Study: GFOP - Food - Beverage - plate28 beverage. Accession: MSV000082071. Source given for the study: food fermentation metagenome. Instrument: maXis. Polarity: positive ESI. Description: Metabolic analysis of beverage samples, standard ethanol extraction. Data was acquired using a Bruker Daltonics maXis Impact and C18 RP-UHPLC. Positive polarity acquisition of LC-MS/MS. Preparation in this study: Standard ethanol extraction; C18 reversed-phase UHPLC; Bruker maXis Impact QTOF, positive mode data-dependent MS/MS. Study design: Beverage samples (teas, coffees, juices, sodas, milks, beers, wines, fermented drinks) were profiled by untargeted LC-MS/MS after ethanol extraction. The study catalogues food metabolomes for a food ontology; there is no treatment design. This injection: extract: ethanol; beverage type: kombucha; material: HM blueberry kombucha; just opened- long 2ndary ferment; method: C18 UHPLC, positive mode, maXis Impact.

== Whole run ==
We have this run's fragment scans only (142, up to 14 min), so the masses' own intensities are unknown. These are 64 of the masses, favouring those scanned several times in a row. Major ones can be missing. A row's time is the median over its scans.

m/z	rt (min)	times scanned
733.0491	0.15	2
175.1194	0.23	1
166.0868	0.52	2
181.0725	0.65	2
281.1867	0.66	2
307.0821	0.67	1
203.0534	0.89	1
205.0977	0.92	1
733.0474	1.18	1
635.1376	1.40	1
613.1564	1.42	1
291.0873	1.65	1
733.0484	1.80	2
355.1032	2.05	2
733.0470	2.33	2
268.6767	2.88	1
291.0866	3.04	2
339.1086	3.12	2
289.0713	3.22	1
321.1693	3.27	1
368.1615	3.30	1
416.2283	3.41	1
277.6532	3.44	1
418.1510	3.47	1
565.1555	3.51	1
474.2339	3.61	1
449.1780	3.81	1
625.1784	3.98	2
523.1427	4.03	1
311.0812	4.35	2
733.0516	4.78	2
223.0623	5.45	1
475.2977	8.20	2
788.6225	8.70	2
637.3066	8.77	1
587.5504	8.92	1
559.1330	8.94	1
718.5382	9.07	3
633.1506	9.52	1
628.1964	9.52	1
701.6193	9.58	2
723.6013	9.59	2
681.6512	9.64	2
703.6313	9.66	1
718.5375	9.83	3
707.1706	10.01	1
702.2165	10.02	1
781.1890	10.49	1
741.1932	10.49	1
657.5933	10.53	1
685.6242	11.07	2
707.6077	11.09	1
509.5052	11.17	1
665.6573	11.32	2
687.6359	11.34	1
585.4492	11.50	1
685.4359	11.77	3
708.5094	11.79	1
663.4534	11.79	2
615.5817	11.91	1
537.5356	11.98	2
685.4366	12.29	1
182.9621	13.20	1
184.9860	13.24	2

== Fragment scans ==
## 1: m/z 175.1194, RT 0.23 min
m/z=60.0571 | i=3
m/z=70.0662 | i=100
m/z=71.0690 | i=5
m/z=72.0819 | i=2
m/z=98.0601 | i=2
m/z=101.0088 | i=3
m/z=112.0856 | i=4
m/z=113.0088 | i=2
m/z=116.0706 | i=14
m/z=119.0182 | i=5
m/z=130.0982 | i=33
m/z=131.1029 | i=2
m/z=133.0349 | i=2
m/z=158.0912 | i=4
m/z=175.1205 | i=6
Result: Likely Arginine, NC(N)=NCCCC(N)C(=O)O (C6H14N4O2, [M+H]+). Confidence 0.85.
Chance of each structure for C6H14N4O2 [M+H]+: 0.85 Arginine, NC(N)=NCCCC(N)C(=O)O | 0.15 none of these
Assigned peaks: 70.0662 C4H8N+ | 116.0706 C5H10NO2+ (*CCCC(N)C(=O)O) | 130.0982 C5H12N3O+ loss of CH3NO | 175.1205 C6H15N4O2+ precursor

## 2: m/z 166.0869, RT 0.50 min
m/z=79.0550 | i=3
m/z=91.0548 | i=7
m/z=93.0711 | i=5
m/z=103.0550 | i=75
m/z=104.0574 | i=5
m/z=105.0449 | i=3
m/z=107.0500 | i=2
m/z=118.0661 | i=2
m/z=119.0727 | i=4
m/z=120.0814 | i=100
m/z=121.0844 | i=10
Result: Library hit: Phenylalanine; C9H11NO2; [M+H]+; NC(Cc1ccccc1)C(=O)O.
Assigned peaks: 79.0550 C6H7+ (*c1ccccc1) | 91.0548 C7H7+ benzyl/tropylium | 93.0711 C7H9+ (*Cc1ccccc1) | 103.0550 C8H7+ loss of CH5NO2 | 107.0500 C7H7O+ loss of C2H5NO | 118.0661 C8H8N+ loss of CH4O2 | 120.0814 C8H10N+ phenylalanine immonium

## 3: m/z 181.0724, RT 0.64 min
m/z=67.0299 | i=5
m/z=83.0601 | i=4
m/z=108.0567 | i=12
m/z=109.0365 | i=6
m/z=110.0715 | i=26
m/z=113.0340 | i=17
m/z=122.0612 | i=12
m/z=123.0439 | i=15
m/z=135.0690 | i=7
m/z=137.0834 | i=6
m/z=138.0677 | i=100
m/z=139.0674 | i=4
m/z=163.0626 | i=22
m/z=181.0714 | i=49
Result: Neutral formula C7H8N4O2 ([M+H]+); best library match Theobromine, SMILES Cn1cnc2c1c(=O)[nH]c(=O)n2C.
Assigned peaks: 67.0299 C3H3N2+ | 83.0601 C4H7N2+ loss of C3H2N2O2 | 108.0567 C5H6N3+ loss of C2H3NO2 | 110.0715 C5H8N3+ loss of C2HNO2 | 113.0340 C4H5N2O2+ loss of C3H4N2 | 137.0834 C6H9N4+ loss of CO2 | 138.0677 C6H8N3O+ loss of HNCO | 163.0626 C7H7N4O+ loss of H2O | 181.0714 C7H9N4O2+ precursor

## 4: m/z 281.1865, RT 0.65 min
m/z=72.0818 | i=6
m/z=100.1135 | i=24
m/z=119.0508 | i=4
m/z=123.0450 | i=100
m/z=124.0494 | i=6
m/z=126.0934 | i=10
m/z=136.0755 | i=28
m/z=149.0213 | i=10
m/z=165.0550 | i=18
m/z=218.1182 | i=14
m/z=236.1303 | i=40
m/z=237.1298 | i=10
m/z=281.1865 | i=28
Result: Likely formula C15H24N2O3 ([M+H]+, ion C15H25N2O3+). Confidence 0.96. Likely class: Phenols.
Assigned peaks: 72.0818 C4H10N+ | 100.1135 C6H14N+ | 119.0508 C8H7O+ | 123.0450 C7H7O2+ | 136.0755 C8H10NO+ | 165.0550 C9H9O3+ | 218.1182 C13H16NO2+ | 236.1303 C13H18NO3+ loss of C2H7N | 281.1865 C15H25N2O3+ precursor

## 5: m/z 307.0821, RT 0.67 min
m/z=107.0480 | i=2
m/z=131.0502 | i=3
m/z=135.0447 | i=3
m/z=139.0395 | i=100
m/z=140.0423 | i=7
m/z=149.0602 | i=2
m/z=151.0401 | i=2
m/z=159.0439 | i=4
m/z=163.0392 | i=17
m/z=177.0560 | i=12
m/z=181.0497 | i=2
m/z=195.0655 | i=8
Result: Putatively Epigallocatechin (C15H14O7, [M+H]+): Oc1cc(O)c2c(c1)OC(c1cc(O)c(O)c(O)c1)C(O)C2.
Assigned peaks: 135.0447 C8H7O2+ | 139.0395 C7H7O3+ | 149.0602 C9H9O2+ | 151.0401 C8H7O3+ | 159.0439 C10H7O2+ | 163.0392 C9H7O3+ | 177.0560 C10H9O3+ | 181.0497 C9H9O4+ (*C1Oc2cc(O)cc(O)c2CC1O) | 195.0655 C10H11O4+

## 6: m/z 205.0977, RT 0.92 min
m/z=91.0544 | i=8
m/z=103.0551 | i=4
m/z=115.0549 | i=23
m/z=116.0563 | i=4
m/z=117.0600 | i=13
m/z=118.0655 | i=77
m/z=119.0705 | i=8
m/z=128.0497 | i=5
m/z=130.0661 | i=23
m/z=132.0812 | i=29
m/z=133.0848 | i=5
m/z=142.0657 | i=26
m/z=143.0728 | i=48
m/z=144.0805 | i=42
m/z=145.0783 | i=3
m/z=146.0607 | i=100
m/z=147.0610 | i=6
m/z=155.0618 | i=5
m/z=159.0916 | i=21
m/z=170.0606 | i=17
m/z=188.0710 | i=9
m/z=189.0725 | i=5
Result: [M+H]+, C11H12N2O2, NC(Cc1c[nH]c2ccccc12)C(=O)O, Tryptophan [level 2].
Assigned peaks: 91.0544 C7H7+ | 115.0549 C9H7+ loss of C2H6N2O2 | 118.0655 C8H8N+ (*c1c[nH]c2ccccc12) | 130.0661 C9H8N+ indolylmethyl (quinolinium) | 132.0812 C9H10N+ (*Cc1c[nH]c2ccccc12) | 142.0657 C10H8N+ loss of CH5NO2 | 143.0728 C10H9N+• | 144.0805 C10H10N+ loss of CH3NO2 | 146.0607 C9H8NO+ loss of C2H5NO | 159.0916 C10H11N2+ tryptophan immonium | 170.0606 C11H8NO+ loss of H2O + NH3 | 188.0710 C11H10NO2+ loss of NH3

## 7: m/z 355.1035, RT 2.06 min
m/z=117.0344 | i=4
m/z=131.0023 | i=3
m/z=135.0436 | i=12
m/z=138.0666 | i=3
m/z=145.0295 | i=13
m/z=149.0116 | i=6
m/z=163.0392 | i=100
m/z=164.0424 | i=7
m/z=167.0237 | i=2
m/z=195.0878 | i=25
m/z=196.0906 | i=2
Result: [M+H]+, C16H18O9, O=C(C=Cc1ccc(O)c(O)c1)OC1CC(O)(C(=O)O)CC(O)C1O, Chlorogenic Acid [level 2] Alternative with the same formula: Cryptochlorogenic acid (O=C(C=Cc1ccc(O)c(O)c1)OC1C(O)CC(O)(C(=O)O)CC1O).
Assigned peaks: 117.0344 C8H5O+ | 135.0436 C8H7O2+ | 145.0295 C9H5O2+ | 163.0392 C9H7O3+

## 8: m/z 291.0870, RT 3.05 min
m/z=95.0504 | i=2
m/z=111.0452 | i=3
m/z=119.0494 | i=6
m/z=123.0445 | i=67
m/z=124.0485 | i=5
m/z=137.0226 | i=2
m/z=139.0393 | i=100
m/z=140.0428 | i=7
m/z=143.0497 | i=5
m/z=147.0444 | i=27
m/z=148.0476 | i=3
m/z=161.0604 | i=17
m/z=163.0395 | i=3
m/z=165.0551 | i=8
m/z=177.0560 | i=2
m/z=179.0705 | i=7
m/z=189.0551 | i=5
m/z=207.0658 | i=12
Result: epicatechin, C15H14O6, [M+H]+, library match (level 2). SMILES Oc1cc(O)c2c(c1)OC(c1ccc(O)c(O)c1)C(O)C2 Ambiguous: 3`,4,4`,5,7-Pentahydroxyflavan (Oc1cc(O)c2c(c1)OC(c1ccc(O)c(O)c1)CC2O) fits too.
Assigned peaks: 111.0452 C6H7O2+ | 119.0494 C8H7O+ | 123.0445 C7H7O2+ | 137.0226 C7H5O3+ | 139.0393 C7H7O3+ | 143.0497 C10H7O+ | 147.0444 C9H7O2+ | 161.0604 C10H9O2+ | 163.0395 C9H7O3+ | 165.0551 C9H9O3+ | 177.0560 C10H9O3+ | 179.0705 C10H11O3+ | 189.0551 C11H9O3+ | 207.0658 C11H11O4+ loss of C4H4O2

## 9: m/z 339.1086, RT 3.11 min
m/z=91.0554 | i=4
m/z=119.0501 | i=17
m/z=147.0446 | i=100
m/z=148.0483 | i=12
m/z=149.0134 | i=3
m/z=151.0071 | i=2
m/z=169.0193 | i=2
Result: C16H18O8, seen as [M+H]+. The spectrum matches 1,3,4-trihydroxy-5-[(E)-3-(4-hydroxyphenyl)prop-2-enoyl]oxycyclohexane-1-carboxylic acid, O=C(C=Cc1ccc(O)cc1)OC1CC(O)(C(=O)O)CC(O)C1O (MSI level 2). Could also be 4-P-Coumaroylquinic acid (O=C(C=Cc1ccc(O)cc1)OC1C(O)CC(O)(C(=O)O)CC1O).
Assigned peaks: 91.0554 C7H7+ | 119.0501 C8H7O+ | 147.0446 C9H7O2+

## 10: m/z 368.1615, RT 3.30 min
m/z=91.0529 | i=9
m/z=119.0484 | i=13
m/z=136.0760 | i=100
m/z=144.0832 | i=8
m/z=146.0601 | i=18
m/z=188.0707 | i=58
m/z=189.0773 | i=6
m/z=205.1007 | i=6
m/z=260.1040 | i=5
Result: Likely YW dipeptide, NC(Cc1ccc(O)cc1)C(=O)NC(Cc1c[nH]c2ccccc12)C(=O)O or a close isomer (C20H21N3O4, [M+H]+). Confidence 0.74.
Assigned peaks: 136.0760 C8H10NO+ | 146.0601 C9H8NO+ | 188.0707 C11H10NO2+ | 205.1007 C16H13+ | 260.1040 C13H14N3O3+

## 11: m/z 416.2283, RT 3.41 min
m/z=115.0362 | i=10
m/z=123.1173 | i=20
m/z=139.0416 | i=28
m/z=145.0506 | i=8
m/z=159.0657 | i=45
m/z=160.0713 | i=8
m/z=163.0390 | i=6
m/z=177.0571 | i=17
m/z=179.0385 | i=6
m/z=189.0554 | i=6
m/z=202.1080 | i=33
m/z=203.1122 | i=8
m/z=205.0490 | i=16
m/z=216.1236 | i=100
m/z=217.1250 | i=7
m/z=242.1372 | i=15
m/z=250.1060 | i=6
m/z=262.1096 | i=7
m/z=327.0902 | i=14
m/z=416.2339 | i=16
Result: Likely formula C20H33NO8 ([M+H]+, ion C20H34NO8+). Confidence 0.94.
Chance of each structure for C20H33NO8 [M+H]+: 0.17 COC(=O)CCC(=O)OCCN1C(C)(C)CC(OC(=O)CCC(=O)O)CC1(C)C (in silico) | 0.83 none of these
Assigned peaks: 123.1173 C9H15+ | 145.0506 C6H9O4+ | 159.0657 C7H11O4+ | 163.0390 C9H7O3+ | 177.0571 C13H7N+• | 189.0554 C11H9O3+ | 202.1080 C9H16NO4+ | 205.0490 C11H9O4+ | 216.1236 C10H18NO4+ | 416.2339 C20H34NO8+ precursor

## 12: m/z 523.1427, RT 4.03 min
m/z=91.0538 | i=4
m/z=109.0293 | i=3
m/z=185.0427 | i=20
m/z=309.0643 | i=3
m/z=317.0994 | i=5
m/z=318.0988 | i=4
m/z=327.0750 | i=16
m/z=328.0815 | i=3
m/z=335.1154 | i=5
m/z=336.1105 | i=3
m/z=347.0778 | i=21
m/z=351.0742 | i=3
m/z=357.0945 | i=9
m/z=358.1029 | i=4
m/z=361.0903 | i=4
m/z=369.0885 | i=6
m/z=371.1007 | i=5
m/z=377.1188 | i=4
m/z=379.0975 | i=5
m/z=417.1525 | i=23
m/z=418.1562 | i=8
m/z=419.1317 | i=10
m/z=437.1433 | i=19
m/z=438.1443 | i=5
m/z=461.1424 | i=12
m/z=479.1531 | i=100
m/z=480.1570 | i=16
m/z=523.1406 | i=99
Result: Likely formula C22H28O13 ([M+Na]+, ion C22H28NaO13+). Confidence 0.93.
Assigned peaks: 185.0427 C6H10NaO5+ | 317.0994 C15H18NaO6+ | 335.1154 C17H19O7+ | 347.0778 C17H15O8+ | 357.0945 C17H18NaO7+ | 371.1007 C16H19O10+ | 417.1525 C20H26NaO8+ | 419.1317 C19H24NaO9+ | 437.1433 C19H26NaO10+ loss of C3H2O3 | 461.1424 C21H26NaO10+ loss of CH2O3 | 479.1531 C21H28NaO11+ loss of CO2 | 523.1406 C22H28NaO13+ precursor

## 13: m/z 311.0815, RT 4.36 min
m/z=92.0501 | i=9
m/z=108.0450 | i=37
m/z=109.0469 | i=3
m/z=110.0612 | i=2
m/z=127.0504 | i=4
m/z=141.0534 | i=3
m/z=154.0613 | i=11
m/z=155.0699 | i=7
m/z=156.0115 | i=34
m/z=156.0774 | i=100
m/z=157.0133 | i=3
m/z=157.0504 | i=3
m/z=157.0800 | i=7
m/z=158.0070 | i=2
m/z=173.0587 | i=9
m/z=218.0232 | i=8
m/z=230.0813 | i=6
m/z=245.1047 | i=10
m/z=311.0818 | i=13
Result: Likely Sulfadimethoxine, COc1cc(NS(=O)(=O)c2ccc(N)cc2)nc(OC)n1 (C12H14N4O4S, [M+H]+). Confidence 0.79.
Chance of each structure for C12H14N4O4S [M+H]+: 0.79 Sulfadimethoxine, COc1cc(NS(=O)(=O)c2ccc(N)cc2)nc(OC)n1 | 0.09 sulphamoprine, COc1cc(OC)nc(NS(=O)(=O)c2ccc(N)cc2)n1 | 0.05 Sulfadoxine, COc1ncnc(NS(=O)(=O)c2ccc(N)cc2)c1OC | 0.07 none of these
Assigned peaks: 92.0501 C6H6N+ (*c1ccc(N)cc1) | 108.0450 C6H6NO+ | 127.0504 C5H7N2O2+ | 154.0613 C6H8N3O2+ (*Nc1cc(OC)nc(OC)n1) | 155.0699 C8H11O3+ | 156.0115 C6H6NO2S+ (*S(=O)(=O)c1ccc(N)cc1) | 156.0774 C6H10N3O2+ (*Nc1cc(OC)nc(OC)n1) | 218.0232 C6H8N3O4S+ (*S(=O)(=O)Nc1cc(OC)nc(OC)n1) | 245.1047 C12H13N4O2+ loss of H2O2S | 311.0818 C12H15N4O4S+ precursor

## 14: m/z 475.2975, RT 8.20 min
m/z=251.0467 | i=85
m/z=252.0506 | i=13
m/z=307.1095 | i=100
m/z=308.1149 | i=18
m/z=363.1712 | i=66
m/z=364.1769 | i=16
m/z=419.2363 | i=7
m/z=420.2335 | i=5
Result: Likely formula C28H43O4P ([M+H]+, ion C28H44O4P+). Confidence 0.90.
Assigned peaks: 251.0467 C12H12O4P+ | 307.1095 C16H20O4P+ | 363.1712 C20H28O4P+ | 419.2363 C24H36O4P+ loss of C4H8

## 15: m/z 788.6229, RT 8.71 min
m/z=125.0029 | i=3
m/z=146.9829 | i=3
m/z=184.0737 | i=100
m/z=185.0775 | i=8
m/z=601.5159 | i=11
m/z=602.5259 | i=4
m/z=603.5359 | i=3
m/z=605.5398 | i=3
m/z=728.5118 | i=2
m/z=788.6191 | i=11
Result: Lipid PC 36:1 (C44H86NO8P, [M+H]+); chains and positions are not fixed. Confidence 0.90.
Assigned peaks: 184.0737 C5H15NO4P+ | 788.6191 C44H87NO8P+ precursor

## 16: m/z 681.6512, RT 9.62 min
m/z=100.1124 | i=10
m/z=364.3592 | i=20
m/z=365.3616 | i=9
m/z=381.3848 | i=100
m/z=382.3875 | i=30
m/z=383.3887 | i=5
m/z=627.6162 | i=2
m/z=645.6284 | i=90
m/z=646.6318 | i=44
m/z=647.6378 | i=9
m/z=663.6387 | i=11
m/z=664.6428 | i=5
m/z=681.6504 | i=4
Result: [M+H]+ of C42H84N2O4; a weak lead is CCCCCCC(O)CCCCCCCCCCC(=O)NCCCCCCNC(=O)CCCCCCCCCCC(O)CCCCCC or something close to it. Confidence 0.51. Likely class: Fatty Acyls.
Assigned peaks: 100.1124 C6H14N+ | 364.3592 C24H46NO+ | 381.3848 C24H49N2O+ | 645.6284 C42H81N2O2+ loss of 2 H2O | 663.6387 C42H83N2O3+ loss of H2O | 681.6504 C42H85N2O4+ precursor

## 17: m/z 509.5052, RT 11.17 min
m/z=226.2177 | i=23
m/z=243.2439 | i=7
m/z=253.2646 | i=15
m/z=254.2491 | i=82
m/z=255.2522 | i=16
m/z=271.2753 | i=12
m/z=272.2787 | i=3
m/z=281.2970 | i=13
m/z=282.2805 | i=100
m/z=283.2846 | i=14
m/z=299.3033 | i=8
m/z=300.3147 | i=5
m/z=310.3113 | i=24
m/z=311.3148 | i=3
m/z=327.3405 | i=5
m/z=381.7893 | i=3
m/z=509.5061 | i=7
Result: [M+H]+ of C32H64N2O2; a weak lead is N-[2-(tetradecanoylamino)ethyl]hexadecanamide, CCCCCCCCCCCCCCCC(=O)NCCNC(=O)CCCCCCCCCCCCC or something close to it. Confidence 0.50.
Assigned peaks: 226.2177 C14H28NO+ | 243.2439 C14H31N2O+ | 253.2646 C16H33N2+ | 254.2491 C16H32NO+ | 271.2753 C16H35N2O+ | 281.2970 C18H37N2+ | 282.2805 C18H36NO+ | 310.3113 C20H40NO+ | 327.3405 C20H43N2O+ | 509.5061 C32H65N2O2+ precursor

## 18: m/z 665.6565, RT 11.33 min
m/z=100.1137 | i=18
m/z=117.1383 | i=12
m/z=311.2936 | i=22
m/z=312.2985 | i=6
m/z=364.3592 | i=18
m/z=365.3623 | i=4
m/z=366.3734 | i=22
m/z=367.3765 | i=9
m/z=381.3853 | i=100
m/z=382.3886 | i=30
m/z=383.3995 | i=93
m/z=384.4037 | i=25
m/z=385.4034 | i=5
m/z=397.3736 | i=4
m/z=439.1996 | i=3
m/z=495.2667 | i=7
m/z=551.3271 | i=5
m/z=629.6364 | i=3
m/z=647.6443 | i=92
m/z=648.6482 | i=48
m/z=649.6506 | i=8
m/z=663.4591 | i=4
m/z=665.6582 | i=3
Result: Likely formula C42H84N2O3 ([M+H]+, ion C42H85N2O3+). Confidence 0.99.
Chance of each structure for C42H84N2O3 [M+H]+: 0.19 CCCCCCCCCCCCCCCCCC(=O)NCCCCCCNC(=O)CCCCCCCCCCC(O)CCCCCC (in silico) | 0.81 none of these
Assigned peaks: 117.1383 C6H17N2+ | 311.2936 C20H39O2+ | 364.3592 C24H46NO+ | 366.3734 C24H48NO+ | 381.3853 C24H49N2O+ | 383.3995 C24H51N2O+ | 647.6443 C42H83N2O2+ loss of H2O | 665.6582 C42H85N2O3+ precursor

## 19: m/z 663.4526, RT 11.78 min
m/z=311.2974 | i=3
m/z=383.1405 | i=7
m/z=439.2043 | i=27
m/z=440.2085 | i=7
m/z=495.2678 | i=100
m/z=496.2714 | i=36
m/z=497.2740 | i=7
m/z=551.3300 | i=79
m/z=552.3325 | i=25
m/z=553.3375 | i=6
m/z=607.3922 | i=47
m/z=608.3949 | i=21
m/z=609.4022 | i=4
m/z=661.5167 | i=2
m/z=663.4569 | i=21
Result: [M+H]+, C42H63O4P, CC(C)(C)c1ccc(OP(=O)(Oc2ccc(C(C)(C)C)cc2C(C)(C)C)Oc2ccc(C(C)(C)C)cc2C(C)(C)C)c(C(C)(C)C)c1, Tris(2,4-di-tert-butylphenyl)phosphate [level 2].
Assigned peaks: 383.1405 C22H24O4P+ | 439.2043 C26H32O4P+ | 495.2678 C30H40O4P+ | 551.3300 C34H48O4P+ | 607.3922 C38H56O4P+ loss of C4H8 | 663.4569 C42H64O4P+ precursor

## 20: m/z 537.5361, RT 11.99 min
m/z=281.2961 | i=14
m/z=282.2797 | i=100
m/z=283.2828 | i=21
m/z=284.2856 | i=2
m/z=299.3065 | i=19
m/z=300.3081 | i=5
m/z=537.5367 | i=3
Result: [M+H]+ of C34H68N2O2; a weak lead is N-[2-(hexadecanoylamino)ethyl]hexadecanamide, CCCCCCCCCCCCCCCC(=O)NCCNC(=O)CCCCCCCCCCCCCCC or something close to it. Confidence 0.68.
Assigned peaks: 281.2961 C18H37N2+ | 282.2797 C18H36NO+ | 299.3065 C18H39N2O+ | 537.5367 C34H69N2O2+ precursor

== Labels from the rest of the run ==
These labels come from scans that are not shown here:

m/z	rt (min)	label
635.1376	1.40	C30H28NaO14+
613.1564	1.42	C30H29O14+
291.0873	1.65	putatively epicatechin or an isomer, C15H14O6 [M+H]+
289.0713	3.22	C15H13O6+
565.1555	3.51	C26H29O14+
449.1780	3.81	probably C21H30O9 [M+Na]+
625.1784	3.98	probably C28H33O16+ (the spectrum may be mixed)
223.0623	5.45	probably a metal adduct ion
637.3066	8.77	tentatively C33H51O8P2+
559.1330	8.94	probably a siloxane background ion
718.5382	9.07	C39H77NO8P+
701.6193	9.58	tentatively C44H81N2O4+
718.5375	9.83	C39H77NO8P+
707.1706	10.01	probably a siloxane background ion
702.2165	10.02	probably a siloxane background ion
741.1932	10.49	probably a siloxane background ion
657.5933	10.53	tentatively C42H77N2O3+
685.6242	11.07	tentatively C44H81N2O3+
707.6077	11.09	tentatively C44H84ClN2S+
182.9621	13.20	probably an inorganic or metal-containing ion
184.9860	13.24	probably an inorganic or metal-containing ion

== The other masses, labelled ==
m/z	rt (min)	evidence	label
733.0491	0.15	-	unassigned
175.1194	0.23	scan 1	likely Arginine, C6H14N4O2 [M+H]+
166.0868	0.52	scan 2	putatively Phenylalanine, C9H11NO2 [M+H]+
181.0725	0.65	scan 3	putatively Theobromine, C7H8N4O2 [M+H]+
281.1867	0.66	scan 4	probably C15H24N2O3 [M+H]+
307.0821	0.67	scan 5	putatively Epigallocatechin, C15H14O7 [M+H]+
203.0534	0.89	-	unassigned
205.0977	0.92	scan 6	putatively Tryptophan, C11H12N2O2 [M+H]+
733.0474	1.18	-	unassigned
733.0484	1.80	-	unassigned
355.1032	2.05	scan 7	putatively Chlorogenic Acid or an isomer, C16H18O9 [M+H]+
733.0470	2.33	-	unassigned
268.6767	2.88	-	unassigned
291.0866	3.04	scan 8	putatively epicatechin or an isomer, C15H14O6 [M+H]+
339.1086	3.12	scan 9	putatively 1,3,4-trihydroxy-5-[(E)-3-(4-hydroxyphenyl)prop-2-enoyl]oxycyclohexane-1-carboxylic acid or an isomer, C16H18O8 [M+H]+
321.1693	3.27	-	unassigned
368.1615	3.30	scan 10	likely YW dipeptide or an isomer, C20H21N3O4 [M+H]+
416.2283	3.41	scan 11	probably C20H33NO8 [M+H]+
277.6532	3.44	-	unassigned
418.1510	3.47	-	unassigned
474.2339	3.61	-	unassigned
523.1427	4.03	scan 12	probably C22H28O13 [M+Na]+
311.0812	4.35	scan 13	likely Sulfadimethoxine, C12H14N4O4S [M+H]+, often an added standard
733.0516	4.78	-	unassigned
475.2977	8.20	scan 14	probably C28H43O4P [M+H]+
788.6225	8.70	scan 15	PC 36:1, C44H86NO8P [M+H]+
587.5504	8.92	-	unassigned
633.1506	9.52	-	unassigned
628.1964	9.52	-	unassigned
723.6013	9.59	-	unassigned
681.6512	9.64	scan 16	tentatively CCCCCCC(O)CCCCCCCCCCC(=O)NCCCCCCNC(=O)CCCCCCCCCCC(O)CCCCCC or an isomer, C42H84N2O4 [M+H]+, usually a lab contaminant
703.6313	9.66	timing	probably [M+Na]+ of the molecule that gives 681.6512 (C42H84N2O4), usually a lab contaminant
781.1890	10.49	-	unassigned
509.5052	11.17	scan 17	tentatively N-[2-(tetradecanoylamino)ethyl]hexadecanamide or an isomer, C32H64N2O2 [M+H]+, usually a lab contaminant
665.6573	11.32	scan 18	probably C42H84N2O3 [M+H]+
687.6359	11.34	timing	probably [M+Na]+ of the molecule that gives 665.6573 (C42H84N2O3)
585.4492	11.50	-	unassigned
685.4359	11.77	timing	probably [M+Na]+ of the molecule that gives 663.4534 (putatively Tris(2,4-di-tert-butylphenyl)phosphate), usually a lab contaminant
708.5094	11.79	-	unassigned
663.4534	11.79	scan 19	putatively Tris(2,4-di-tert-butylphenyl)phosphate, C42H63O4P [M+H]+, usually a lab contaminant
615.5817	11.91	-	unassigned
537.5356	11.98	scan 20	tentatively N-[2-(hexadecanoylamino)ethyl]hexadecanamide or an isomer, C34H68N2O2 [M+H]+, usually a lab contaminant
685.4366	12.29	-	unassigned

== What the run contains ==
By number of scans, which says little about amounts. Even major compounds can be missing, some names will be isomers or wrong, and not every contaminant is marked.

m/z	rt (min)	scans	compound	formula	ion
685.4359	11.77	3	putatively Tris(2,4-di-tert-butylphenyl)phosphate, usually a lab contaminant	C42H63O4P	probably [M+Na]+
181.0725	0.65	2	putatively Theobromine	C7H8N4O2	[M+H]+
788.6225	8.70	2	PC 36:1	C44H86NO8P	[M+H]+
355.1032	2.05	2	putatively Chlorogenic Acid or an isomer	C16H18O9	[M+H]+
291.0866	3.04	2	putatively epicatechin or an isomer	C15H14O6	[M+H]+
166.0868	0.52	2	putatively Phenylalanine	C9H11NO2	[M+H]+
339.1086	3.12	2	putatively 1,3,4-trihydroxy-5-[(E)-3-(4-hydroxyphenyl)prop-2-enoyl]oxycyclohexane-1-carboxylic acid or an isomer	C16H18O8	[M+H]+
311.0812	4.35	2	likely Sulfadimethoxine, often an added standard	C12H14N4O4S	[M+H]+
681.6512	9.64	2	tentatively CCCCCCC(O)CCCCCCCCCCC(=O)NCCCCCCNC(=O)CCCCCCCCCCC(O)CCCCCC or an isomer, usually a lab contaminant	C42H84N2O4	[M+H]+
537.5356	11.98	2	tentatively N-[2-(hexadecanoylamino)ethyl]hexadecanamide or an isomer, usually a lab contaminant	C34H68N2O2	[M+H]+
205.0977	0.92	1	putatively Tryptophan	C11H12N2O2	[M+H]+
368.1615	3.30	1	likely YW dipeptide or an isomer	C20H21N3O4	[M+H]+
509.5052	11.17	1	tentatively N-[2-(tetradecanoylamino)ethyl]hexadecanamide or an isomer, usually a lab contaminant	C32H64N2O2	[M+H]+
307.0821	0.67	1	putatively Epigallocatechin	C15H14O7	[M+H]+
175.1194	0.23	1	likely Arginine	C6H14N4O2	[M+H]+